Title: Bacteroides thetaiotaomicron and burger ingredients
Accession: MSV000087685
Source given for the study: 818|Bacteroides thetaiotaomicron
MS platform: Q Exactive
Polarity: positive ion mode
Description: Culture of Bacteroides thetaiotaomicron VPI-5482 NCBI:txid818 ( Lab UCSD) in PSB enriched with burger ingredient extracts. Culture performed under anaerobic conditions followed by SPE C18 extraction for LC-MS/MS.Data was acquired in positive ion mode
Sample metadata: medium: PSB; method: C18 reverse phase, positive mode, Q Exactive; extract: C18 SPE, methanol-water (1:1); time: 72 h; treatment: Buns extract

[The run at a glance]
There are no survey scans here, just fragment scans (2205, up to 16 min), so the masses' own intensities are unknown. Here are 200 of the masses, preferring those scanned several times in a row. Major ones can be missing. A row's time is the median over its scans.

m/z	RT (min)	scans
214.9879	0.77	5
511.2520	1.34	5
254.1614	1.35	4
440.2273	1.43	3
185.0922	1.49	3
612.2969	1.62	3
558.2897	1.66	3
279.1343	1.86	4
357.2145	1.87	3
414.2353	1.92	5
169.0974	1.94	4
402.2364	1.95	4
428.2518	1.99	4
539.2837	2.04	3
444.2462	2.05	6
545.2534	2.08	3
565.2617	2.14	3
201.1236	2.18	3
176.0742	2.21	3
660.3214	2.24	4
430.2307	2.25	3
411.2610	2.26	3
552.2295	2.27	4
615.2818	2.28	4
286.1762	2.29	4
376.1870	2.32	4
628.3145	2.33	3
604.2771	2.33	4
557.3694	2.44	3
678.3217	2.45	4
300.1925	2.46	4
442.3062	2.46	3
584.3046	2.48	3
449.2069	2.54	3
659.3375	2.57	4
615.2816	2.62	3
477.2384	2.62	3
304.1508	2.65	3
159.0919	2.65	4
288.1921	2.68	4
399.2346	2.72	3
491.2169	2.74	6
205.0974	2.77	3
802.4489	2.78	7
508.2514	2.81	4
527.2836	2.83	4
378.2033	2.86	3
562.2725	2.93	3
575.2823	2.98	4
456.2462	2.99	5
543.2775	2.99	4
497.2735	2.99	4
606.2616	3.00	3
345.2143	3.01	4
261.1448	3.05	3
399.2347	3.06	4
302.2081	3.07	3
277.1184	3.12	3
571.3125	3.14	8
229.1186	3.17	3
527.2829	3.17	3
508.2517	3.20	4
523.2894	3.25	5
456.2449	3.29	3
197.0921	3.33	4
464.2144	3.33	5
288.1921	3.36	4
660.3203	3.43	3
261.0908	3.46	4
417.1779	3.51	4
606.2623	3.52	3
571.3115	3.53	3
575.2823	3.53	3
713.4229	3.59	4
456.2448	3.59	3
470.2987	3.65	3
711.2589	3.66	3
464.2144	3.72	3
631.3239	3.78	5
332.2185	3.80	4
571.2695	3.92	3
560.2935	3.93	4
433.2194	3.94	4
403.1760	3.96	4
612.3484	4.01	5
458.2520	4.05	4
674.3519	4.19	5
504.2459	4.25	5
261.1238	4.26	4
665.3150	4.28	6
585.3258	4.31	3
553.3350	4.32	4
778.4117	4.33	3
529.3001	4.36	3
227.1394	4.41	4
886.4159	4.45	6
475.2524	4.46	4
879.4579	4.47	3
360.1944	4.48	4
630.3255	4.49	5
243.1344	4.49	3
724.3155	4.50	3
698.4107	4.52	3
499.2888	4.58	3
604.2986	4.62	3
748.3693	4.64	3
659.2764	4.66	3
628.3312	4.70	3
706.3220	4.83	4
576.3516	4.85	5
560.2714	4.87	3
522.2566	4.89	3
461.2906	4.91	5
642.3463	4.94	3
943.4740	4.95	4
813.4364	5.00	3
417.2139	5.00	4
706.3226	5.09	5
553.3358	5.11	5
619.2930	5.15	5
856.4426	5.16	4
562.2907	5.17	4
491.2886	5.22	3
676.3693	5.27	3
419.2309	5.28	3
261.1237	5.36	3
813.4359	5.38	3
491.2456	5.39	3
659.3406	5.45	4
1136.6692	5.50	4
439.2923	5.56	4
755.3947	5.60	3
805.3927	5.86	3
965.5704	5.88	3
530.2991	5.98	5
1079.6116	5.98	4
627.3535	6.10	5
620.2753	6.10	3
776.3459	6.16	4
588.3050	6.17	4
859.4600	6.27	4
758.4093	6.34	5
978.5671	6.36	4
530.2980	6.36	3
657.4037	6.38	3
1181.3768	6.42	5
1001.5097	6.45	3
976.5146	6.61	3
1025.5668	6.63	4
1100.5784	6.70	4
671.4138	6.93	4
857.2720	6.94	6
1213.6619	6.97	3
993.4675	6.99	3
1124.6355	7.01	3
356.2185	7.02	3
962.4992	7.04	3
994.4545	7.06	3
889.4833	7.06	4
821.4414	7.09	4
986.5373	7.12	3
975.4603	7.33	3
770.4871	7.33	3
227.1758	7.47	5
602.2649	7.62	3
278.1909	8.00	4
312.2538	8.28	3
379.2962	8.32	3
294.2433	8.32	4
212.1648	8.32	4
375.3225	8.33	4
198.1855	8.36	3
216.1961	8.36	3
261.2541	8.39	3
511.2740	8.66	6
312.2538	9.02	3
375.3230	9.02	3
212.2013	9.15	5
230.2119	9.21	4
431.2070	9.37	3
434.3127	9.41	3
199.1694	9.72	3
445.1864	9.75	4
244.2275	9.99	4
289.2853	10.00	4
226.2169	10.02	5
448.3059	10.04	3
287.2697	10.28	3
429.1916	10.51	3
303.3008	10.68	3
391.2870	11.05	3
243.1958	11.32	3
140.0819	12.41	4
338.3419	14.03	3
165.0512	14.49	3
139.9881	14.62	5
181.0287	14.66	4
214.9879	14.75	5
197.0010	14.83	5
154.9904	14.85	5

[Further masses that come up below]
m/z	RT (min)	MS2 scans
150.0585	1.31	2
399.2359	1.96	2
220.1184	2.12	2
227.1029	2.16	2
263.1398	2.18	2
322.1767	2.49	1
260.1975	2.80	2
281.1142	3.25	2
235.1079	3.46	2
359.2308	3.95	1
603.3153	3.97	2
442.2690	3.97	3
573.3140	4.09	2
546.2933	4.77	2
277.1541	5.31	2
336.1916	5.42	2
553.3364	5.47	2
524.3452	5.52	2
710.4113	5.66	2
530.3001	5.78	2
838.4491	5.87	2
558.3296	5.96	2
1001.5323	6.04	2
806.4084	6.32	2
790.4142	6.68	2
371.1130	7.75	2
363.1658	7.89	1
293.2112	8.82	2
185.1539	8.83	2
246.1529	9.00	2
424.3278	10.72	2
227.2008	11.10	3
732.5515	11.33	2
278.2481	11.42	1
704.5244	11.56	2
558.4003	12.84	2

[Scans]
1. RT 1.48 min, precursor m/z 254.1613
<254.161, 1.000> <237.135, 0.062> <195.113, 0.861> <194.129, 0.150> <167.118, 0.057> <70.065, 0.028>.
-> [M+H]+ of C11H19N5O2; a weak lead is Verpacamide A, NC(N)=NCCCC1NC(=O)C2CCCN2C1=O or something close to it. Likely class: Carboxylic acids and derivatives.
Fragment ions: 167.118 C9H15N2O+ loss of C2H5N3O; 194.129 C10H16N3O+ loss of CH4N2O; 195.113 C10H15N2O2+ loss of CH5N3; 237.135 C11H17N4O2+ loss of NH3; 254.161 C11H20N5O2+ precursor

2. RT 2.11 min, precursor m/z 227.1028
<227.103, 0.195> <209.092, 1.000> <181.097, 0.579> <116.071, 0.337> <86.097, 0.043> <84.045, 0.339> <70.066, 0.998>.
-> Putatively PyroGlu-Pro (C10H14N2O4, [M+H]+): O=C1CCC(C(=O)N2CCCC2C(=O)O)N1. Class: Carboxylic acids and derivatives.
Fragment ions: 70.066 C4H8N+ pyrrolinium (proline/pyrrolidine immonium); 84.045 C4H6NO+ from *C1CCC(=O)N1; 86.097 C5H12N+; 116.071 C5H10NO2+; 181.097 C9H13N2O2+ loss of CH2O2; 209.092 C10H13N2O3+ loss of H2O; 227.103 C10H15N2O4+ precursor

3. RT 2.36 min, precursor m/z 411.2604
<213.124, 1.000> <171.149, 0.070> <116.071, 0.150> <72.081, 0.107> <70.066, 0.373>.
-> Likely CC(C)C(N)C(=O)NC(C(=O)N1CCCC1C(=O)N1CCCC1C(=O)O)C(C)C or a close isomer (C20H34N4O5, [M+H]+). Likely class: Polypeptides.
Fragment ions: 70.066 C4H8N+; 72.081 C4H10N+; 116.071 C5H10NO2+; 171.149 C9H19N2O+; 213.124 C10H17N2O3+

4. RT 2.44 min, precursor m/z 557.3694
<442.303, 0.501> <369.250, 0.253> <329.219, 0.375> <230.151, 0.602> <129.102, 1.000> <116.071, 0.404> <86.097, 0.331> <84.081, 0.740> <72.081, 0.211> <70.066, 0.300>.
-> [M+H]+ of C26H48N6O7; a weak lead is CCC(C)C(NC(=O)C(NC(=O)C(CCCCN)NC(=O)C(N)C(C)O)C(C)C)C(=O)N1CCCC1C(=O)O or something close to it.
Fragment ions: 70.066 C4H8N+; 72.081 C4H10N+; 84.081 C5H10N+; 86.097 C5H12N+; 116.071 C5H10NO2+; 129.102 C6H13N2O+; 230.151 C10H20N3O3+; 329.219 C15H29N4O4+; 369.250 C18H33N4O4+; 442.303 C21H40N5O5+
Structure candidates for C26H48N6O7 [M+H]+, most likely first: CCC(C)C(NC(=O)C(NC(=O)C(CCCCN)NC(=O)C(N)C(C)O)C(C)C)C(=O)N1CCCC1C(=O)O 0.14; something else 0.86

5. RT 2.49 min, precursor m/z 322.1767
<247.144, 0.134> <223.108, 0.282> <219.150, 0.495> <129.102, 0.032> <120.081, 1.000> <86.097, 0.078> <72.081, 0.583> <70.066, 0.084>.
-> Likely Val-Phe-Gly, CC(C)C(N)C(=O)NC(Cc1ccccc1)C(=O)NCC(=O)O or a close isomer (C16H23N3O4, [M+H]+). Likely class: Polypeptides.
Fragment ions: 70.066 C4H8N+; 72.081 C4H10N+; 86.097 C5H12N+; 120.081 C8H10N+; 219.150 C13H19N2O+; 223.108 C11H15N2O3+ loss of C5H9NO; 247.144 C14H19N2O2+ loss of C2H5NO2

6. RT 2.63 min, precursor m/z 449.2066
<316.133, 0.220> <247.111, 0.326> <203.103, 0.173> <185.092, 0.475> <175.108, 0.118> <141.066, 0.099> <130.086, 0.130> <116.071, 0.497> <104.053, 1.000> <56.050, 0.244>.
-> [M+H]+ of C18H32N4O7S; a weak lead is CSCCC(NC(=O)C(NC(=O)C(N)C(C)O)C(C)O)C(=O)N1CCCC1C(=O)O or something close to it. Likely class: Carboxylic acids and derivatives.
Fragment ions: 56.050 C3H6N+; 104.053 C4H10NS+; 116.071 C5H10NO2+; 130.086 C6H12NO2+; 141.066 C6H9N2O2+; 175.108 C7H15N2O3+; 185.092 C8H13N2O3+; 203.103 C8H15N2O4+; 247.111 C10H19N2O3S+; 316.133 C13H22N3O4S+

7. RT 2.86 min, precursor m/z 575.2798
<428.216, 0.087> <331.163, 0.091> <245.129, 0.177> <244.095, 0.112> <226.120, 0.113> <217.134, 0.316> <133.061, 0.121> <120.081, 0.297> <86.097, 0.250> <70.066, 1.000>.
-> Likely NC(=O)CCC(NC(=O)C1CCCN1C(=O)C1CCCN1C(=O)C(N)Cc1ccccc1)C(=O)NC(CO)C(=O)O or a close isomer (C27H38N6O8, [M+H]+). Likely class: Polypeptides.
Fragment ions: 70.066 C4H8N+; 86.097 C5H12N+; 120.081 C8H10N+; 133.061 C4H9N2O3+; 217.134 C13H17N2O+; 226.120 C12H18O4+•; 244.095 C11H16O6+•; 245.129 C14H17N2O2+

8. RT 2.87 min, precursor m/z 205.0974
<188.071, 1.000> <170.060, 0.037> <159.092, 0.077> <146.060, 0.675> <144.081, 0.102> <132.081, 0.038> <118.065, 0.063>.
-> Neutral formula C11H12N2O2 ([M+H]+); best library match Tryptophan, SMILES NC(Cc1c[nH]c2ccccc12)C(=O)O. Ambiguous: O=C(O)CNCc1c[nH]c2ccccc12 fits too. (Indoles and derivatives).
Fragment ions: 118.065 C8H8N+ loss of C3H5NO2; 132.081 C9H10N+ loss of C2H3NO2; 144.081 C10H10N+ loss of CH3NO2; 146.060 C9H8NO+ loss of C2H5NO; 159.092 C10H11N2+ loss of CH2O2; 170.060 C11H8NO+ loss of H2O + NH3; 188.071 C11H10NO2+ loss of NH3

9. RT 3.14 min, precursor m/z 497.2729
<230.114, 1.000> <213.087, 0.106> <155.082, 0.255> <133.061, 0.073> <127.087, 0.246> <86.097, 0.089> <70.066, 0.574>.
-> [M+H]+ of C22H36N6O7; a weak lead is CCC(C)C(NC(=O)C1CCCN1C(=O)CN)C(=O)N1CCCC1C(=O)NC(CC(N)=O)C(=O)O or something close to it. Likely class: Polypeptides.
Fragment ions: 70.066 C4H8N+; 86.097 C5H12N+; 127.087 C6H11N2O+; 133.061 C4H9N2O3+; 155.082 C7H11N2O2+; 213.087 C9H13N2O4+; 230.114 C9H16N3O4+
Structure candidates for C22H36N6O7 [M+H]+, most likely first: CCC(C)C(NC(=O)C1CCCN1C(=O)CN)C(=O)N1CCCC1C(=O)NC(CC(N)=O)C(=O)O 0.20; CC(C)CC(NC(=O)C1CCCN1C(=O)CN)C(=O)N1CCCC1C(=O)NC(CC(N)=O)C(=O)O (in silico) 0.06; something else 0.74

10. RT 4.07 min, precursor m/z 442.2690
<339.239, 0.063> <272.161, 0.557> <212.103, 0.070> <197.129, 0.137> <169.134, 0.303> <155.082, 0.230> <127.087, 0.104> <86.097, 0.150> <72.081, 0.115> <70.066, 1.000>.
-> [M+H]+ of C20H35N5O6; a weak lead is CCC(C)C(N)C(=O)N1CCCC1C(=O)NCC(=O)NC(C(=O)NCC(=O)O)C(C)C or something close to it. Likely class: Polypeptides.
Fragment ions: 70.066 C4H8N+; 72.081 C4H10N+; 86.097 C5H12N+; 127.087 C6H11N2O+; 155.082 C7H11N2O2+; 169.134 C9H17N2O+; 197.129 C10H17N2O2+; 212.103 C9H14N3O3+; 272.161 C12H22N3O4+; 339.239 C17H31N4O3+

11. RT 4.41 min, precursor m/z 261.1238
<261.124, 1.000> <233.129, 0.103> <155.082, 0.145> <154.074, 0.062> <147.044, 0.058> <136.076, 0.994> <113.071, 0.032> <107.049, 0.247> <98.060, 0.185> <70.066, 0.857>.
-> C14H16N2O3, seen as [M+H]+. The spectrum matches cyclo(tyrosyl-prolyl), O=C1C(Cc2ccc(O)cc2)N=C(O)C2CCCN12 (MSI level 2). (Organic acids and derivatives / Carboxylic acids and derivatives).
Fragment ions: 70.066 C4H8N+ pyrrolinium (proline/pyrrolidine immonium); 98.060 C5H8NO+; 107.049 C7H7O+ hydroxybenzyl; 113.071 C5H9N2O+; 136.076 C8H10NO+ tyrosine immonium; 147.044 C9H7O2+; 155.082 C7H11N2O2+ from *C1N=C(O)C2CCCN2C1=O; 233.129 C13H17N2O2+ loss of CO; 261.124 C14H17N2O3+ precursor

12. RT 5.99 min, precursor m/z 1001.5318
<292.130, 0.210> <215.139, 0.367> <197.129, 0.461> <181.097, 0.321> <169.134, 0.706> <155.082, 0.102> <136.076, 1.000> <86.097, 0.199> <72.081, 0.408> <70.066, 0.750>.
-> Likely CC(C)CC(NC(=O)C(NC(=O)C1CCCN1C(=O)C(CCC(=O)O)NC(=O)C(CCC(N)=O)NC(=O)C(N)Cc1ccc(O)cc1)C(C)C)C(=O)NCC(=O)N1CCCC1C(=O)NC(C(=O)O)C(C)C or a close isomer (C47H72N10O14, [M+H]+). Likely class: Carboxylic acids and derivatives.
Fragment ions: 70.066 C4H8N+; 72.081 C4H10N+; 86.097 C5H12N+; 136.076 C8H10NO+; 155.082 C7H11N2O2+; 169.134 C9H17N2O+; 181.097 C9H13N2O2+; 197.129 C10H17N2O2+; 215.139 C10H19N2O3+; 292.130 C14H18N3O4+

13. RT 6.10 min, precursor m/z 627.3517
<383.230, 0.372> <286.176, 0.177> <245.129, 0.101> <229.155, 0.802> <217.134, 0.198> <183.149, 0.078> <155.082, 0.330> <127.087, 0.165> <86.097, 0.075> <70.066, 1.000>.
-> Likely Isoleucine, L-prolyl-phenylalanyl-prolylglycyl-prolyl-, CCC(C)C(NC(=O)C1CCCN1C(=O)CNC(=O)C1CCCN1C(=O)C(Cc1ccccc1)NC(=O)C1CCCN1)C(=O)O or a close isomer (C32H46N6O7, [M+H]+). Likely class: Polypeptides.
Fragment ions: 70.066 C4H8N+; 86.097 C5H12N+; 127.087 C6H11N2O+; 155.082 C7H11N2O2+; 183.149 C10H19N2O+; 217.134 C13H17N2O+; 229.155 C11H21N2O3+; 245.129 C14H17N2O2+; 286.176 C13H24N3O4+; 383.230 C18H31N4O5+

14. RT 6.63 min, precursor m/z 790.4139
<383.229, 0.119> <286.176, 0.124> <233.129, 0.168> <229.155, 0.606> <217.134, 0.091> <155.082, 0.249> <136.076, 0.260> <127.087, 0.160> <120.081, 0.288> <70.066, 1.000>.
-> [M+H]+ of C41H55N7O9; a weak lead is CCC(C)C(NC(=O)C1CCCN1C(=O)CNC(=O)C1CCCN1C(=O)C(Cc1ccccc1)NC(=O)C1CCCN1C(=O)C(N)Cc1ccc(O)cc1)C(=O)O or something close to it.
Fragment ions: 70.066 C4H8N+; 120.081 C8H10N+; 127.087 C6H11N2O+; 136.076 C8H10NO+; 155.082 C7H11N2O2+; 217.134 C13H17N2O+; 229.155 C11H21N2O3+; 233.129 C13H17N2O2+; 286.176 C13H24N3O4+

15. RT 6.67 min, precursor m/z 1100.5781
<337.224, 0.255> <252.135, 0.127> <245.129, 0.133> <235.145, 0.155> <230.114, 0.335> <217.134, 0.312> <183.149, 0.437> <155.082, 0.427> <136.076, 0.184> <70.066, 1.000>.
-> [M+H]+ of C55H77N11O13; a weak lead is CCC(C)C(NC(=O)C1CCCN1C(=O)CNC(=O)C1CCCN1C(=O)C(Cc1ccccc1)NC(=O)C1CCCN1C(=O)C(Cc1ccc(O)cc1)NC(=O)C(N)C(C)C)C(=O)N1CCCC1C(=O)NC(CC(N)=O)C(=O)O or something close to it. Likely class: Carboxylic acids and derivatives.
Fragment ions: 70.066 C4H8N+; 136.076 C8H10NO+; 155.082 C7H11N2O2+; 183.149 C10H19N2O+; 217.134 C13H17N2O+; 230.114 C9H16N3O4+; 235.145 C13H19N2O2+; 245.129 C14H17N2O2+; 252.135 C12H18N3O3+

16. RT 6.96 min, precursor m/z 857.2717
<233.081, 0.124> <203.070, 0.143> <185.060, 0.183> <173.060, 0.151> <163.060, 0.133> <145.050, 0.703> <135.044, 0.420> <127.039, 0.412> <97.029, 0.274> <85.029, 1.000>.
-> [M+H]+ of C38H48O22; a weak lead is OCC1OC(OCC2OC(Oc3cc4c(cc3C3OCC5C(c6ccc7c(c6)OCO7)OCC35)OCO4)C(OC3OC(CO)C(O)C(O)C3O)C(O)C2O)C(O)C(O)C1O or something close to it.
Fragment ions: 85.029 C4H5O2+; 97.029 C5H5O2+; 127.039 C6H7O3+; 135.044 C8H7O2+; 145.050 C6H9O4+; 163.060 C6H11O5+; 173.060 C11H9O2+; 185.060 C12H9O2+; 203.070 C12H11O3+; 233.081 C13H13O4+
Structure candidates for C38H48O22 [M+H]+, most likely first: OCC1OC(OCC2OC(Oc3cc4c(cc3C3OCC5C(c6ccc7c(c6)OCO7)OCC35)OCO4)C(OC3OC(CO)C(O)C(O)C3O)C(O)C2O)C(O)C(O)C1O 0.28; OCC1OC(OCC2OC(Oc3cc4c(cc3C3OCC5C(c6ccc7c(c6)OCO7)OCC35)OCO4)C(O)C(OC3OC(CO)C(O)C(O)C3O)C2O)C(O)C(O)C1O 0.12; OCC1OC(OCC2OC(OCC3OC(Oc4cc5c(cc4C4OCC6C(c7ccc8c(c7)OCO8)OCC46)OCO5)C(O)C(O)C3O)C(O)C(O)C2O)C(O)C(O)C1O 0.07; something else 0.53

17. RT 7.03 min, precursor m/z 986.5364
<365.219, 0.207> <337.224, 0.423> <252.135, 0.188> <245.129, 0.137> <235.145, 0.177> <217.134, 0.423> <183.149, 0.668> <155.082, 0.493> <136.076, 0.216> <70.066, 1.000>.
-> [M+H]+ of C51H71N9O11; a weak lead is CCC(C)C(NC(=O)C1CCCN1C(=O)CNC(=O)C1CCCN1C(=O)C(Cc1ccccc1)NC(=O)C1CCCN1C(=O)C(Cc1ccc(O)cc1)NC(=O)C(N)C(C)C)C(=O)N1CCCC1C(=O)O or something close to it.
Fragment ions: 70.066 C4H8N+; 136.076 C8H10NO+; 155.082 C7H11N2O2+; 183.149 C10H19N2O+; 217.134 C13H17N2O+; 235.145 C13H19N2O2+; 245.129 C14H17N2O2+; 252.135 C12H18N3O3+
Structure candidates for C51H71N9O11 [M+H]+, most likely first: CCC(C)C(NC(=O)C1CCCN1C(=O)CNC(=O)C1CCCN1C(=O)C(Cc1ccccc1)NC(=O)C1CCCN1C(=O)C(Cc1ccc(O)cc1)NC(=O)C(N)C(C)C)C(=O)N1CCCC1C(=O)O 0.35; something else 0.65

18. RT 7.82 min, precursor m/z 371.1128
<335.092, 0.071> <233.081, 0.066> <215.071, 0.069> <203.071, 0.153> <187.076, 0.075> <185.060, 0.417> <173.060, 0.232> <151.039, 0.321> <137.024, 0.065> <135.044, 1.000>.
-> [M+H]+ of C20H18O7; a weak lead is Oc1c(C2OCC3C(c4ccc5c(c4)OCO5)OCC23)ccc2c1OCO2 or something close to it. Likely class: Furanoid lignans.
Fragment ions: 135.044 C8H7O2+; 137.024 C7H5O3+; 151.039 C8H7O3+; 173.060 C11H9O2+; 185.060 C12H9O2+; 187.076 C12H11O2+; 203.071 C12H11O3+; 215.071 C13H11O3+; 233.081 C13H13O4+; 335.092 C20H15O5+ loss of 2 H2O

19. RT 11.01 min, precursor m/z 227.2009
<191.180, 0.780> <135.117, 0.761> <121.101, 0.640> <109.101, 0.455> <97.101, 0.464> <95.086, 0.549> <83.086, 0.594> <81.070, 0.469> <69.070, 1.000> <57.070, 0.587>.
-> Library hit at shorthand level: FA 14:1 | C14H26O2 | [M+H]+. Double-bond position and branching are not determined. Compound class: fatty acid.
Fragment ions: 57.070 C4H9+; 69.070 C5H9+; 81.070 C6H9+; 83.086 C6H11+; 95.086 C7H11+; 97.101 C7H13+; 109.101 C8H13+; 121.101 C9H13+; 191.180 C14H23+ loss of 2 H2O

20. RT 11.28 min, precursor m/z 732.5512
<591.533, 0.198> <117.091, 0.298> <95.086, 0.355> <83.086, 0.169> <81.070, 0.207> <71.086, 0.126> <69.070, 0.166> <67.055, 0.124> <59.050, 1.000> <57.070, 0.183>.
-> Tentatively PPG (12), CC(O)COC(C)COC(C)COC(C)COC(C)COC(C)COC(C)COC(C)COC(C)COC(C)COC(C)COC(C)CO (C36H74O13, [M+NH4]+). This scan alone may not settle the call.
Fragment ions: 57.070 C4H9+; 59.050 C3H7O+; 67.055 C5H7+; 69.070 C5H9+; 71.086 C5H11+; 81.070 C6H9+; 83.086 C6H11+; 95.086 C7H11+; 117.091 C6H13O2+
Structure candidates for C36H74O13 [M+NH4]+, most likely first: PPG (12), CC(O)COC(C)COC(C)COC(C)COC(C)COC(C)COC(C)COC(C)COC(C)COC(C)COC(C)COC(C)CO 0.63; something else 0.37

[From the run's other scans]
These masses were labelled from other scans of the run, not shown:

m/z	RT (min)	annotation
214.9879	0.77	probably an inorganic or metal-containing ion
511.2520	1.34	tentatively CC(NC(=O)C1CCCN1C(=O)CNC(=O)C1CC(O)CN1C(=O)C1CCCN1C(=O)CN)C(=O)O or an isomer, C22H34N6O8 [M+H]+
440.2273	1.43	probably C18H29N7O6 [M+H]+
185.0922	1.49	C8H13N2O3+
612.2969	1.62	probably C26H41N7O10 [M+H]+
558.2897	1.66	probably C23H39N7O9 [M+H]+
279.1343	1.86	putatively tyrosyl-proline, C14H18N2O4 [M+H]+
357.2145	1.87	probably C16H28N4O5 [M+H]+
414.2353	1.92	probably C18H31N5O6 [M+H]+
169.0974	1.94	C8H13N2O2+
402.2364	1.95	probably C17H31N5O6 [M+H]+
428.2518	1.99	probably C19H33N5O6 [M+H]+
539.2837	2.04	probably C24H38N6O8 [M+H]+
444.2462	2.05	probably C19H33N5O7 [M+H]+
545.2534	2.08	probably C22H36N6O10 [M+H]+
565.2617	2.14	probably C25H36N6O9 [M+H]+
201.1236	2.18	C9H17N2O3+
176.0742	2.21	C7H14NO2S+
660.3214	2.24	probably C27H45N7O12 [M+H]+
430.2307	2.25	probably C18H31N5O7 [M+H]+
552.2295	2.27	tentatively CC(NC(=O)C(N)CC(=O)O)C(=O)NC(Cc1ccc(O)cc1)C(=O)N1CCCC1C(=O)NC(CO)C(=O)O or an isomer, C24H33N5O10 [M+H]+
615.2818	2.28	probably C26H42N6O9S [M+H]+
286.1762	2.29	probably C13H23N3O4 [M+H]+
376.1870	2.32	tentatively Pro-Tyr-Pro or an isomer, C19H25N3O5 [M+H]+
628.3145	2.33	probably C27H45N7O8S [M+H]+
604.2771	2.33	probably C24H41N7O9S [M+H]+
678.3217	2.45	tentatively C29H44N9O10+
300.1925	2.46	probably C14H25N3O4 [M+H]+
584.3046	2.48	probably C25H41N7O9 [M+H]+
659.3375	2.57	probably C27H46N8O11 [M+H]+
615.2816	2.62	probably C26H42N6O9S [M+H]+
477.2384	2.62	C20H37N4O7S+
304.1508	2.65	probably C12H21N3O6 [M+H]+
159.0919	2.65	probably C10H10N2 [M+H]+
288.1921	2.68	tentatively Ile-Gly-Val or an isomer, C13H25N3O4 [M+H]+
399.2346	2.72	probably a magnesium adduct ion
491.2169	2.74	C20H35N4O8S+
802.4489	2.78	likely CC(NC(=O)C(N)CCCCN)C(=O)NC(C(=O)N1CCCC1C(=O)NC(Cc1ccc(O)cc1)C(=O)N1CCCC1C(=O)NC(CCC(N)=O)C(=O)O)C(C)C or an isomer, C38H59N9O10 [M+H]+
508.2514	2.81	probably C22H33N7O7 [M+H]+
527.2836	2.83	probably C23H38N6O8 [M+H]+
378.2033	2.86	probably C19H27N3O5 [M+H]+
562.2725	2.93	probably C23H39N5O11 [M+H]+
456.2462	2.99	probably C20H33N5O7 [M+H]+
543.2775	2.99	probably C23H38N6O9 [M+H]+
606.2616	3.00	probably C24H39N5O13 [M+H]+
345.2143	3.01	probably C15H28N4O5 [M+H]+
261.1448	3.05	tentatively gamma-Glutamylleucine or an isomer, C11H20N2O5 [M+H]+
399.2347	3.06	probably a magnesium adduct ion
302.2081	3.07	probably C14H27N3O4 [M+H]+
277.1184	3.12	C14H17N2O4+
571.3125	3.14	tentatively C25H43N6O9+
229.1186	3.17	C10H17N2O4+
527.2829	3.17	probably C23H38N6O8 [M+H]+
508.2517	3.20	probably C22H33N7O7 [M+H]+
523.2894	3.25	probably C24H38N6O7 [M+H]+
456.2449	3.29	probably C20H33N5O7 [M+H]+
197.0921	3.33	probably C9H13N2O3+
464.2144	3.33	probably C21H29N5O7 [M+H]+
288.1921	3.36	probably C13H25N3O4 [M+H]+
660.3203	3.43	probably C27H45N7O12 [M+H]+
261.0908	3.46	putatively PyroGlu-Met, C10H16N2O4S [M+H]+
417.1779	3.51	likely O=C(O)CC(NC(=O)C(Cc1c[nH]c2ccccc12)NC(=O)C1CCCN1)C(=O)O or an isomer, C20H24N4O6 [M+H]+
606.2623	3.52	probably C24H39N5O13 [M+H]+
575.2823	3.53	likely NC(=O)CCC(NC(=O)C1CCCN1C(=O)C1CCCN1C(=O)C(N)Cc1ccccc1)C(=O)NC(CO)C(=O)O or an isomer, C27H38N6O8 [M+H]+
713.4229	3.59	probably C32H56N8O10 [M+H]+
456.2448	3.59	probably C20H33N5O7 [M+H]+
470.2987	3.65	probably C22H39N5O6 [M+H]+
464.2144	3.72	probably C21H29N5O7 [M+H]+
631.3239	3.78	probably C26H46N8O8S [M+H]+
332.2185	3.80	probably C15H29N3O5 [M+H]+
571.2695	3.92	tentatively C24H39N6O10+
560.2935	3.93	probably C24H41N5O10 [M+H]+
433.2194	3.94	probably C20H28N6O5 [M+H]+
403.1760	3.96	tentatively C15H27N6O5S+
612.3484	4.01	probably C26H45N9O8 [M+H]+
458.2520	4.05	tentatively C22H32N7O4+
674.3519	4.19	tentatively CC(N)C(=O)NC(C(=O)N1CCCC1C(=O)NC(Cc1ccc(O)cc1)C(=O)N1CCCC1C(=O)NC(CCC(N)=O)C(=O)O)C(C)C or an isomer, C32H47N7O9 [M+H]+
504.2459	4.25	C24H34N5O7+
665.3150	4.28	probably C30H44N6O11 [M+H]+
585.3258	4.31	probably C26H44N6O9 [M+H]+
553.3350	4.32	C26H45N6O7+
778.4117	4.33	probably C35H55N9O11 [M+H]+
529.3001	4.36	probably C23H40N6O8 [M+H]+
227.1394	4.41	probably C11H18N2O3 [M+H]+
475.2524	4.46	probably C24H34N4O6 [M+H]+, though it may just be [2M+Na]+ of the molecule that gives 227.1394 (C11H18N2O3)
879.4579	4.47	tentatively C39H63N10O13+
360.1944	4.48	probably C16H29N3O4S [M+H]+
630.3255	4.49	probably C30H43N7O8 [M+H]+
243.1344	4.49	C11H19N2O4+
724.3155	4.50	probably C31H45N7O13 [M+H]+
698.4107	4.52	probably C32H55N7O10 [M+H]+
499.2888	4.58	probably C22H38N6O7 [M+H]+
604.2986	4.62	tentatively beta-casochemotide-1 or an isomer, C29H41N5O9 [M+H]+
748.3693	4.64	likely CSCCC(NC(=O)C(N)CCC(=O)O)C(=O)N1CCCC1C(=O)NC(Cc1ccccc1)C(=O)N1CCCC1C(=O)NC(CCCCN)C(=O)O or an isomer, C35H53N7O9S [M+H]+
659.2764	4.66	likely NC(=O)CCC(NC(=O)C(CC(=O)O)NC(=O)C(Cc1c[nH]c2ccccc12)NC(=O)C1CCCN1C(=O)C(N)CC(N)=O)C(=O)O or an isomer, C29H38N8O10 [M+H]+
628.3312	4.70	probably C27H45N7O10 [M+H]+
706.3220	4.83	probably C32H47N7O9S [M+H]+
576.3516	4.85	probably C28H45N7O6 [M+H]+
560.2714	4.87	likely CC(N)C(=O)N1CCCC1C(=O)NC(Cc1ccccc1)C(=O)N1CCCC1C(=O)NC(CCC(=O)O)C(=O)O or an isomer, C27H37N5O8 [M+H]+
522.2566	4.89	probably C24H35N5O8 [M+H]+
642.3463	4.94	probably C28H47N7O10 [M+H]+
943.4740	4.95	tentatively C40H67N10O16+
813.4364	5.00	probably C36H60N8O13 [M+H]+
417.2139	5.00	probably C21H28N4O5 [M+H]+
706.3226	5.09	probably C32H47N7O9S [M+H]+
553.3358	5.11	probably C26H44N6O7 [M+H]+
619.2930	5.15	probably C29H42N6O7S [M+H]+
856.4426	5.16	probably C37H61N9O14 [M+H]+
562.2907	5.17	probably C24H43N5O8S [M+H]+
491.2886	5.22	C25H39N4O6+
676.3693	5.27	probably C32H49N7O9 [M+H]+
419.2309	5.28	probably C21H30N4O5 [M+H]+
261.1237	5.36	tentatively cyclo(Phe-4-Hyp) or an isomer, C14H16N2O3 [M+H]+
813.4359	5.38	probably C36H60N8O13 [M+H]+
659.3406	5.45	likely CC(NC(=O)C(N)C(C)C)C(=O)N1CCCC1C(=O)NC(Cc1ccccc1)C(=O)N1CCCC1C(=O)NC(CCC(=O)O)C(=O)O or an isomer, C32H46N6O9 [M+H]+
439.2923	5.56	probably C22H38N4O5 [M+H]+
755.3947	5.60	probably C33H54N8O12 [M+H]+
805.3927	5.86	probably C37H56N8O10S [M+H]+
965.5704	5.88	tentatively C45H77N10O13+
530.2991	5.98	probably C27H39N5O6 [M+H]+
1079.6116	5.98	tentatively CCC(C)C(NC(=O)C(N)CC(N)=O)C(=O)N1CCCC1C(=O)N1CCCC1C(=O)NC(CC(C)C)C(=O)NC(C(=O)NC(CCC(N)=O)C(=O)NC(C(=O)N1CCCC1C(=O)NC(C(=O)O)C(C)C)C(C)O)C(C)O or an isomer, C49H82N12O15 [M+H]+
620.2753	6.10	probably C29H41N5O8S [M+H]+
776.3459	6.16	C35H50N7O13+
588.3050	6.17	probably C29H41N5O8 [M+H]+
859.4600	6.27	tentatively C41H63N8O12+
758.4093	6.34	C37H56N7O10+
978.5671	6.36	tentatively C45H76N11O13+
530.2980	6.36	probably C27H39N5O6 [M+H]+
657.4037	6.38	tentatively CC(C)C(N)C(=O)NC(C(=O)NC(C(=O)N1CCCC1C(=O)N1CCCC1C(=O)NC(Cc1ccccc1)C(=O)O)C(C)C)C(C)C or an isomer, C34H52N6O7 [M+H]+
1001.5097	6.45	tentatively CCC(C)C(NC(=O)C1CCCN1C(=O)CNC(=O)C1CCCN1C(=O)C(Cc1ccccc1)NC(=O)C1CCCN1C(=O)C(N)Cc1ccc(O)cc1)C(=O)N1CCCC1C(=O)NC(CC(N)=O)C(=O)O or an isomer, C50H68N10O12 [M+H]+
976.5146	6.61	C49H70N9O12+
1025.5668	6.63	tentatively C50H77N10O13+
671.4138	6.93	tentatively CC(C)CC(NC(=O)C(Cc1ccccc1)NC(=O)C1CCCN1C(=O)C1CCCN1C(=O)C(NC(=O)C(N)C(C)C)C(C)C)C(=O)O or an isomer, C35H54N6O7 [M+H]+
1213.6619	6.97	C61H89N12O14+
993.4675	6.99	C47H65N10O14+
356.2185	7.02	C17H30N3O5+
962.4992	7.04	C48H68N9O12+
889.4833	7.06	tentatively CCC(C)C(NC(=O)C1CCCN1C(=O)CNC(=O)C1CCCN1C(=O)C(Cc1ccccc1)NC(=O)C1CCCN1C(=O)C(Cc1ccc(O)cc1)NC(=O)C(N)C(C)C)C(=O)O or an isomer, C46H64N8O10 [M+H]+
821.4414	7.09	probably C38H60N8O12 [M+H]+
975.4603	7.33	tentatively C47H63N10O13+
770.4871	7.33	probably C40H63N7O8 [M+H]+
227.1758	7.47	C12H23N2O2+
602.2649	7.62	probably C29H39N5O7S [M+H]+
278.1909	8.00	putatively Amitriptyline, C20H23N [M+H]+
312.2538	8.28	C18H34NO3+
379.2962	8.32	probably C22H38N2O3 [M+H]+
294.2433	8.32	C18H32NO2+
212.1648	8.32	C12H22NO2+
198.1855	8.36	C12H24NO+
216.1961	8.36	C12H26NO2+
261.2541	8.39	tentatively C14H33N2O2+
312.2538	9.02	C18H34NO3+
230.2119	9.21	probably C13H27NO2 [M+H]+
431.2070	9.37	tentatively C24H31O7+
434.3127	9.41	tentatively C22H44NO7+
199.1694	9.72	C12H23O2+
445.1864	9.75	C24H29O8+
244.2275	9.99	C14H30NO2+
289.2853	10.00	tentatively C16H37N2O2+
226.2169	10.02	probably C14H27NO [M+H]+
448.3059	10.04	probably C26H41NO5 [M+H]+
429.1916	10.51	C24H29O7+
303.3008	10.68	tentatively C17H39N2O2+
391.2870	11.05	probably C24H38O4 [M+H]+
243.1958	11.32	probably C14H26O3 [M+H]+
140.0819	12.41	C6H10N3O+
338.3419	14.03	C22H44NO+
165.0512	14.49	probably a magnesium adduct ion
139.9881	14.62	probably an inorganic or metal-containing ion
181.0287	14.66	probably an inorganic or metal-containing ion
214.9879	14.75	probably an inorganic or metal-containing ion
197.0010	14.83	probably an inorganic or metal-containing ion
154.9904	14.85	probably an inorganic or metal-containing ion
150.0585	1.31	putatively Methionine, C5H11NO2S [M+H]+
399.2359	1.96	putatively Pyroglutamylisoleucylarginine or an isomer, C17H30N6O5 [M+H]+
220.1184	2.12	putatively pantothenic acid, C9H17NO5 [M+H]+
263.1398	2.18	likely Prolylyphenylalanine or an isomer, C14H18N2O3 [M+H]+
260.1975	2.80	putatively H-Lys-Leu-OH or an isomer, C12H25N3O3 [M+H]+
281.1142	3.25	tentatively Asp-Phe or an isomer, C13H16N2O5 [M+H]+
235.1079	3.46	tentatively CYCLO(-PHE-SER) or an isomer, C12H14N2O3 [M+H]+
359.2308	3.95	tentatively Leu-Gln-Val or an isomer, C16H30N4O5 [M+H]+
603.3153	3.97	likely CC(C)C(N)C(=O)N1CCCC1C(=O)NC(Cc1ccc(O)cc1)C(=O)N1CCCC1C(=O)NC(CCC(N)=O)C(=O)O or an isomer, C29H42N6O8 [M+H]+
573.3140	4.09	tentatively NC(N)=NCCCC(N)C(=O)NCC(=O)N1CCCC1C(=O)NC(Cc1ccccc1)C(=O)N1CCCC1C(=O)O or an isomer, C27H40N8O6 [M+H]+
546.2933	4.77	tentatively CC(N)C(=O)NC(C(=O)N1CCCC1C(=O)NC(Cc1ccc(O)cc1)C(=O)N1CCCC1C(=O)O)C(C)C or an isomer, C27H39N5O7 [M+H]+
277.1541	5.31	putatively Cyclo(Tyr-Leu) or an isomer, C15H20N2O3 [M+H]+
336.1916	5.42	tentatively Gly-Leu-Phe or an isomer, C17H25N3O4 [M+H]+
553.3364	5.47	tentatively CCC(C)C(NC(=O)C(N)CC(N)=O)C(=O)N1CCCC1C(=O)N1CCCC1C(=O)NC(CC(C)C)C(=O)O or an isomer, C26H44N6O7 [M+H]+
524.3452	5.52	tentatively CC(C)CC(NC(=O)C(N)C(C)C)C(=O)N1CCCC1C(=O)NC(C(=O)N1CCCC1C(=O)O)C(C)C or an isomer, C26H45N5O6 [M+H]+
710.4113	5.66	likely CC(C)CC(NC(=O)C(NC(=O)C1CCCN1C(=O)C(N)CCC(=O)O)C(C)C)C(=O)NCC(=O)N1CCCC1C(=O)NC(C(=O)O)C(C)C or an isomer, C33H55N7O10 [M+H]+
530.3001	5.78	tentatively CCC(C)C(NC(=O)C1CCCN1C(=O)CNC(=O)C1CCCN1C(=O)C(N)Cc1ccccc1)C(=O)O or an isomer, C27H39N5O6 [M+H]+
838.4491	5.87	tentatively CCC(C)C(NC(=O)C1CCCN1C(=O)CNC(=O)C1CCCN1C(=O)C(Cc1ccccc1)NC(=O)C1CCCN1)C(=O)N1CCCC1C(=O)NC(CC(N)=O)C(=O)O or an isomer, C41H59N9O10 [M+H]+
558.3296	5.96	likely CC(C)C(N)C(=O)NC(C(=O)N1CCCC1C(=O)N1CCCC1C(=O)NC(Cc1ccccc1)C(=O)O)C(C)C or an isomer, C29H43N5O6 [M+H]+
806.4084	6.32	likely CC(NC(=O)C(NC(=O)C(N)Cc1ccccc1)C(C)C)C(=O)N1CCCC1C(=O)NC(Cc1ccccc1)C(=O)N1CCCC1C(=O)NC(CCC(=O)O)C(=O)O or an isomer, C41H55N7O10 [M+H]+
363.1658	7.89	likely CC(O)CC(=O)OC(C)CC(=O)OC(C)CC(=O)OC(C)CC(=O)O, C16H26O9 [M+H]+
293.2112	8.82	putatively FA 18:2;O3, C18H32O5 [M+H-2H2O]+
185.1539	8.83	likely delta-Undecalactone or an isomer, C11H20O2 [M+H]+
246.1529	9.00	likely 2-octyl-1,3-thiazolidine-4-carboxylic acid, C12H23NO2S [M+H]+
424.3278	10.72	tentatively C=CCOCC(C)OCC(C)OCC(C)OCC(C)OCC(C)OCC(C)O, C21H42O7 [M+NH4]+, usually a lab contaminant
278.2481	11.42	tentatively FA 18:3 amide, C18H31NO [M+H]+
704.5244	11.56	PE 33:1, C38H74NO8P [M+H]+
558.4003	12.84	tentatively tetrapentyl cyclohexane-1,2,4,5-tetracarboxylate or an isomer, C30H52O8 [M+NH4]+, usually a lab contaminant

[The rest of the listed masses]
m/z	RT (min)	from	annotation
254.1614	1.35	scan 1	tentatively Verpacamide A or an isomer, C11H19N5O2 [M+H]+
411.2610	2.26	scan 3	likely CC(C)C(N)C(=O)NC(C(=O)N1CCCC1C(=O)N1CCCC1C(=O)O)C(C)C or an isomer, C20H34N4O5 [M+H]+
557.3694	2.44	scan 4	tentatively CCC(C)C(NC(=O)C(NC(=O)C(CCCCN)NC(=O)C(N)C(C)O)C(C)C)C(=O)N1CCCC1C(=O)O or an isomer, C26H48N6O7 [M+H]+
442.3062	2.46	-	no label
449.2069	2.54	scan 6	tentatively CSCCC(NC(=O)C(NC(=O)C(N)C(C)O)C(C)O)C(=O)N1CCCC1C(=O)O or an isomer, C18H32N4O7S [M+H]+
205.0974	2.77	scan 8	putatively Tryptophan or an isomer, C11H12N2O2 [M+H]+
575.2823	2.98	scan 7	likely NC(=O)CCC(NC(=O)C1CCCN1C(=O)C1CCCN1C(=O)C(N)Cc1ccccc1)C(=O)NC(CO)C(=O)O or an isomer, C27H38N6O8 [M+H]+
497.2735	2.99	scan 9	tentatively CCC(C)C(NC(=O)C1CCCN1C(=O)CN)C(=O)N1CCCC1C(=O)NC(CC(N)=O)C(=O)O or an isomer, C22H36N6O7 [M+H]+
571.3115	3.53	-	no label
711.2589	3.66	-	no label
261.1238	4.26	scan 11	putatively cyclo(tyrosyl-prolyl), C14H16N2O3 [M+H]+
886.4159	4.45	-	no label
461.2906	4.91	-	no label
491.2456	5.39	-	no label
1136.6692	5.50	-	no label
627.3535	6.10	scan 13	likely Isoleucine, L-prolyl-phenylalanyl-prolylglycyl-prolyl- or an isomer, C32H46N6O7 [M+H]+
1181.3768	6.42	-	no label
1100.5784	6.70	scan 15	tentatively CCC(C)C(NC(=O)C1CCCN1C(=O)CNC(=O)C1CCCN1C(=O)C(Cc1ccccc1)NC(=O)C1CCCN1C(=O)C(Cc1ccc(O)cc1)NC(=O)C(N)C(C)C)C(=O)N1CCCC1C(=O)NC(CC(N)=O)C(=O)O or an isomer, C55H77N11O13 [M+H]+
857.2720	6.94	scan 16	tentatively OCC1OC(OCC2OC(Oc3cc4c(cc3C3OCC5C(c6ccc7c(c6)OCO7)OCC35)OCO4)C(OC3OC(CO)C(O)C(O)C3O)C(O)C2O)C(O)C(O)C1O or an isomer, C38H48O22 [M+H]+
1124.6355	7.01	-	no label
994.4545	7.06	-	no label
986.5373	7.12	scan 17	tentatively CCC(C)C(NC(=O)C1CCCN1C(=O)CNC(=O)C1CCCN1C(=O)C(Cc1ccccc1)NC(=O)C1CCCN1C(=O)C(Cc1ccc(O)cc1)NC(=O)C(N)C(C)C)C(=O)N1CCCC1C(=O)O or an isomer, C51H71N9O11 [M+H]+
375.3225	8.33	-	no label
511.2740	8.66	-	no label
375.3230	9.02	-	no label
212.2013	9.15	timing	probably [M+H-H2O]+ of the molecule that gives 230.2119 (C13H27NO2)
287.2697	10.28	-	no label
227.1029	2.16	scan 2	putatively PyroGlu-Pro, C10H14N2O4 [M+H]+
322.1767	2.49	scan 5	likely Val-Phe-Gly or an isomer, C16H23N3O4 [M+H]+
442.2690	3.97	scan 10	tentatively CCC(C)C(N)C(=O)N1CCCC1C(=O)NCC(=O)NC(C(=O)NCC(=O)O)C(C)C or an isomer, C20H35N5O6 [M+H]+
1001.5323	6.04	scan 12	likely CC(C)CC(NC(=O)C(NC(=O)C1CCCN1C(=O)C(CCC(=O)O)NC(=O)C(CCC(N)=O)NC(=O)C(N)Cc1ccc(O)cc1)C(C)C)C(=O)NCC(=O)N1CCCC1C(=O)NC(C(=O)O)C(C)C or an isomer, C47H72N10O14 [M+H]+
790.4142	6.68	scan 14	tentatively CCC(C)C(NC(=O)C1CCCN1C(=O)CNC(=O)C1CCCN1C(=O)C(Cc1ccccc1)NC(=O)C1CCCN1C(=O)C(N)Cc1ccc(O)cc1)C(=O)O or an isomer, C41H55N7O9 [M+H]+
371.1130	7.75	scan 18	tentatively Oc1c(C2OCC3C(c4ccc5c(c4)OCO5)OCC23)ccc2c1OCO2 or an isomer, C20H18O7 [M+H]+
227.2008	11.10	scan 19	putatively FA 14:1, C14H26O2 [M+H]+
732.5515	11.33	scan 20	tentatively PPG (12), C36H74O13 [M+NH4]+, usually a lab contaminant

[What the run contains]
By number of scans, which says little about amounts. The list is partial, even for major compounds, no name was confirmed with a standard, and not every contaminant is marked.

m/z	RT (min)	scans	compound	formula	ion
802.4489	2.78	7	likely CC(NC(=O)C(N)CCCCN)C(=O)NC(C(=O)N1CCCC1C(=O)NC(Cc1ccc(O)cc1)C(=O)N1CCCC1C(=O)NC(CCC(N)=O)C(=O)O)C(C)C or an isomer	C38H59N9O10	[M+H]+
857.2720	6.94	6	tentatively OCC1OC(OCC2OC(Oc3cc4c(cc3C3OCC5C(c6ccc7c(c6)OCO7)OCC35)OCO4)C(OC3OC(CO)C(O)C(O)C3O)C(O)C2O)C(O)C(O)C1O or an isomer	C38H48O22	[M+H]+
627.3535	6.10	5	likely Isoleucine, L-prolyl-phenylalanyl-prolylglycyl-prolyl- or an isomer	C32H46N6O7	[M+H]+
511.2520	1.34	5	tentatively CC(NC(=O)C1CCCN1C(=O)CNC(=O)C1CC(O)CN1C(=O)C1CCCN1C(=O)CN)C(=O)O or an isomer	C22H34N6O8	[M+H]+
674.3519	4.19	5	tentatively CC(N)C(=O)NC(C(=O)N1CCCC1C(=O)NC(Cc1ccc(O)cc1)C(=O)N1CCCC1C(=O)NC(CCC(N)=O)C(=O)O)C(C)C or an isomer	C32H47N7O9	[M+H]+
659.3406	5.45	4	likely CC(NC(=O)C(N)C(C)C)C(=O)N1CCCC1C(=O)NC(Cc1ccccc1)C(=O)N1CCCC1C(=O)NC(CCC(=O)O)C(=O)O or an isomer	C32H46N6O9	[M+H]+
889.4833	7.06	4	tentatively CCC(C)C(NC(=O)C1CCCN1C(=O)CNC(=O)C1CCCN1C(=O)C(Cc1ccccc1)NC(=O)C1CCCN1C(=O)C(Cc1ccc(O)cc1)NC(=O)C(N)C(C)C)C(=O)O or an isomer	C46H64N8O10	[M+H]+
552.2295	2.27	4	tentatively CC(NC(=O)C(N)CC(=O)O)C(=O)NC(Cc1ccc(O)cc1)C(=O)N1CCCC1C(=O)NC(CO)C(=O)O or an isomer	C24H33N5O10	[M+H]+
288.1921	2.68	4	tentatively Ile-Gly-Val or an isomer	C13H25N3O4	[M+H]+
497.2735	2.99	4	tentatively CCC(C)C(NC(=O)C1CCCN1C(=O)CN)C(=O)N1CCCC1C(=O)NC(CC(N)=O)C(=O)O or an isomer	C22H36N6O7	[M+H]+
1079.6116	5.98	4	tentatively CCC(C)C(NC(=O)C(N)CC(N)=O)C(=O)N1CCCC1C(=O)N1CCCC1C(=O)NC(CC(C)C)C(=O)NC(C(=O)NC(CCC(N)=O)C(=O)NC(C(=O)N1CCCC1C(=O)NC(C(=O)O)C(C)C)C(C)O)C(C)O or an isomer	C49H82N12O15	[M+H]+
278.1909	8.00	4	putatively Amitriptyline	C20H23N	[M+H]+
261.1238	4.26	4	putatively cyclo(tyrosyl-prolyl)	C14H16N2O3	[M+H]+
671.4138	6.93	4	tentatively CC(C)CC(NC(=O)C(Cc1ccccc1)NC(=O)C1CCCN1C(=O)C1CCCN1C(=O)C(NC(=O)C(N)C(C)C)C(C)C)C(=O)O or an isomer	C35H54N6O7	[M+H]+
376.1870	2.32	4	tentatively Pro-Tyr-Pro or an isomer	C19H25N3O5	[M+H]+
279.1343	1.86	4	putatively tyrosyl-proline	C14H18N2O4	[M+H]+
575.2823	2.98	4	likely NC(=O)CCC(NC(=O)C1CCCN1C(=O)C1CCCN1C(=O)C(N)Cc1ccccc1)C(=O)NC(CO)C(=O)O or an isomer	C27H38N6O8	[M+H]+
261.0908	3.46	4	putatively PyroGlu-Met	C10H16N2O4S	[M+H]+
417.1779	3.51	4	likely O=C(O)CC(NC(=O)C(Cc1c[nH]c2ccccc12)NC(=O)C1CCCN1)C(=O)O or an isomer	C20H24N4O6	[M+H]+
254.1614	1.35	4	tentatively Verpacamide A or an isomer	C11H19N5O2	[M+H]+
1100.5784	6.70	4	tentatively CCC(C)C(NC(=O)C1CCCN1C(=O)CNC(=O)C1CCCN1C(=O)C(Cc1ccccc1)NC(=O)C1CCCN1C(=O)C(Cc1ccc(O)cc1)NC(=O)C(N)C(C)C)C(=O)N1CCCC1C(=O)NC(CC(N)=O)C(=O)O or an isomer	C55H77N11O13	[M+H]+
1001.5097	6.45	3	tentatively CCC(C)C(NC(=O)C1CCCN1C(=O)CNC(=O)C1CCCN1C(=O)C(Cc1ccccc1)NC(=O)C1CCCN1C(=O)C(N)Cc1ccc(O)cc1)C(=O)N1CCCC1C(=O)NC(CC(N)=O)C(=O)O or an isomer	C50H68N10O12	[M+H]+
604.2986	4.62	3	tentatively beta-casochemotide-1 or an isomer	C29H41N5O9	[M+H]+
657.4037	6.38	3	tentatively CC(C)C(N)C(=O)NC(C(=O)NC(C(=O)N1CCCC1C(=O)N1CCCC1C(=O)NC(Cc1ccccc1)C(=O)O)C(C)C)C(C)C or an isomer	C34H52N6O7	[M+H]+
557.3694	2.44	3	tentatively CCC(C)C(NC(=O)C(NC(=O)C(CCCCN)NC(=O)C(N)C(C)O)C(C)C)C(=O)N1CCCC1C(=O)O or an isomer	C26H48N6O7	[M+H]+
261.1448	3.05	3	tentatively gamma-Glutamylleucine or an isomer	C11H20N2O5	[M+H]+
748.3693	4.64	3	likely CSCCC(NC(=O)C(N)CCC(=O)O)C(=O)N1CCCC1C(=O)NC(Cc1ccccc1)C(=O)N1CCCC1C(=O)NC(CCCCN)C(=O)O or an isomer	C35H53N7O9S	[M+H]+
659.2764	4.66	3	likely NC(=O)CCC(NC(=O)C(CC(=O)O)NC(=O)C(Cc1c[nH]c2ccccc12)NC(=O)C1CCCN1C(=O)C(N)CC(N)=O)C(=O)O or an isomer	C29H38N8O10	[M+H]+
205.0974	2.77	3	putatively Tryptophan or an isomer	C11H12N2O2	[M+H]+
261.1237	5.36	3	tentatively cyclo(Phe-4-Hyp) or an isomer	C14H16N2O3	[M+H]+
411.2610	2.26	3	likely CC(C)C(N)C(=O)NC(C(=O)N1CCCC1C(=O)N1CCCC1C(=O)O)C(C)C or an isomer	C20H34N4O5	[M+H]+
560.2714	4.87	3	likely CC(N)C(=O)N1CCCC1C(=O)NC(Cc1ccccc1)C(=O)N1CCCC1C(=O)NC(CCC(=O)O)C(=O)O or an isomer	C27H37N5O8	[M+H]+
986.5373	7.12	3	tentatively CCC(C)C(NC(=O)C1CCCN1C(=O)CNC(=O)C1CCCN1C(=O)C(Cc1ccccc1)NC(=O)C1CCCN1C(=O)C(Cc1ccc(O)cc1)NC(=O)C(N)C(C)C)C(=O)N1CCCC1C(=O)O or an isomer	C51H71N9O11	[M+H]+
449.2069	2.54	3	tentatively CSCCC(NC(=O)C(NC(=O)C(N)C(C)O)C(C)O)C(=O)N1CCCC1C(=O)O or an isomer	C18H32N4O7S	[M+H]+
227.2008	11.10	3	putatively FA 14:1	C14H26O2	[M+H]+
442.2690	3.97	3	tentatively CCC(C)C(N)C(=O)N1CCCC1C(=O)NCC(=O)NC(C(=O)NCC(=O)O)C(C)C or an isomer	C20H35N5O6	[M+H]+
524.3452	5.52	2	tentatively CC(C)CC(NC(=O)C(N)C(C)C)C(=O)N1CCCC1C(=O)NC(C(=O)N1CCCC1C(=O)O)C(C)C or an isomer	C26H45N5O6	[M+H]+
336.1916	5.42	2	tentatively Gly-Leu-Phe or an isomer	C17H25N3O4	[M+H]+
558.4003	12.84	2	tentatively tetrapentyl cyclohexane-1,2,4,5-tetracarboxylate or an isomer, usually a lab contaminant	C30H52O8	[M+NH4]+
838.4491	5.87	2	tentatively CCC(C)C(NC(=O)C1CCCN1C(=O)CNC(=O)C1CCCN1C(=O)C(Cc1ccccc1)NC(=O)C1CCCN1)C(=O)N1CCCC1C(=O)NC(CC(N)=O)C(=O)O or an isomer	C41H59N9O10	[M+H]+
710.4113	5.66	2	likely CC(C)CC(NC(=O)C(NC(=O)C1CCCN1C(=O)C(N)CCC(=O)O)C(C)C)C(=O)NCC(=O)N1CCCC1C(=O)NC(C(=O)O)C(C)C or an isomer	C33H55N7O10	[M+H]+
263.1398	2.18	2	likely Prolylyphenylalanine or an isomer	C14H18N2O3	[M+H]+
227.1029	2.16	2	putatively PyroGlu-Pro	C10H14N2O4	[M+H]+
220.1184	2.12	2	putatively pantothenic acid	C9H17NO5	[M+H]+
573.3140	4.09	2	tentatively NC(N)=NCCCC(N)C(=O)NCC(=O)N1CCCC1C(=O)NC(Cc1ccccc1)C(=O)N1CCCC1C(=O)O or an isomer	C27H40N8O6	[M+H]+
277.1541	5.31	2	putatively Cyclo(Tyr-Leu) or an isomer	C15H20N2O3	[M+H]+
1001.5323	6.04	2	likely CC(C)CC(NC(=O)C(NC(=O)C1CCCN1C(=O)C(CCC(=O)O)NC(=O)C(CCC(N)=O)NC(=O)C(N)Cc1ccc(O)cc1)C(C)C)C(=O)NCC(=O)N1CCCC1C(=O)NC(C(=O)O)C(C)C or an isomer	C47H72N10O14	[M+H]+
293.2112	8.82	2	putatively FA 18:2;O3	C18H32O5	[M+H-2H2O]+
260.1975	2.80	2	putatively H-Lys-Leu-OH or an isomer	C12H25N3O3	[M+H]+
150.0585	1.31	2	putatively Methionine	C5H11NO2S	[M+H]+
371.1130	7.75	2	tentatively Oc1c(C2OCC3C(c4ccc5c(c4)OCO5)OCC23)ccc2c1OCO2 or an isomer	C20H18O7	[M+H]+
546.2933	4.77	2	tentatively CC(N)C(=O)NC(C(=O)N1CCCC1C(=O)NC(Cc1ccc(O)cc1)C(=O)N1CCCC1C(=O)O)C(C)C or an isomer	C27H39N5O7	[M+H]+
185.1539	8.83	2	likely delta-Undecalactone or an isomer	C11H20O2	[M+H]+
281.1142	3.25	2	tentatively Asp-Phe or an isomer	C13H16N2O5	[M+H]+
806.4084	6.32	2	likely CC(NC(=O)C(NC(=O)C(N)Cc1ccccc1)C(C)C)C(=O)N1CCCC1C(=O)NC(Cc1ccccc1)C(=O)N1CCCC1C(=O)NC(CCC(=O)O)C(=O)O or an isomer	C41H55N7O10	[M+H]+
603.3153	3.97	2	likely CC(C)C(N)C(=O)N1CCCC1C(=O)NC(Cc1ccc(O)cc1)C(=O)N1CCCC1C(=O)NC(CCC(N)=O)C(=O)O or an isomer	C29H42N6O8	[M+H]+
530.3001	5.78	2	tentatively CCC(C)C(NC(=O)C1CCCN1C(=O)CNC(=O)C1CCCN1C(=O)C(N)Cc1ccccc1)C(=O)O or an isomer	C27H39N5O6	[M+H]+
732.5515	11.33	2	tentatively PPG (12), usually a lab contaminant	C36H74O13	[M+NH4]+
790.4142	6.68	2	tentatively CCC(C)C(NC(=O)C1CCCN1C(=O)CNC(=O)C1CCCN1C(=O)C(Cc1ccccc1)NC(=O)C1CCCN1C(=O)C(N)Cc1ccc(O)cc1)C(=O)O or an isomer	C41H55N7O9	[M+H]+
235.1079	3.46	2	tentatively CYCLO(-PHE-SER) or an isomer	C12H14N2O3	[M+H]+
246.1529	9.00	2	likely 2-octyl-1,3-thiazolidine-4-carboxylic acid	C12H23NO2S	[M+H]+
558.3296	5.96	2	likely CC(C)C(N)C(=O)NC(C(=O)N1CCCC1C(=O)N1CCCC1C(=O)NC(Cc1ccccc1)C(=O)O)C(C)C or an isomer	C29H43N5O6	[M+H]+
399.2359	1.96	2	putatively Pyroglutamylisoleucylarginine or an isomer	C17H30N6O5	[M+H]+
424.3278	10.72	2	tentatively C=CCOCC(C)OCC(C)OCC(C)OCC(C)OCC(C)OCC(C)O, usually a lab contaminant	C21H42O7	[M+NH4]+
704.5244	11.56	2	PE 33:1	C38H74NO8P	[M+H]+
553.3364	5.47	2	tentatively CCC(C)C(NC(=O)C(N)CC(N)=O)C(=O)N1CCCC1C(=O)N1CCCC1C(=O)NC(CC(C)C)C(=O)O or an isomer	C26H44N6O7	[M+H]+
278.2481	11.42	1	tentatively FA 18:3 amide	C18H31NO	[M+H]+
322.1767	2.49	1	likely Val-Phe-Gly or an isomer	C16H23N3O4	[M+H]+
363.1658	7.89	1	likely CC(O)CC(=O)OC(C)CC(=O)OC(C)CC(=O)OC(C)CC(=O)O	C16H26O9	[M+H]+
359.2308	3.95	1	tentatively Leu-Gln-Val or an isomer	C16H30N4O5	[M+H]+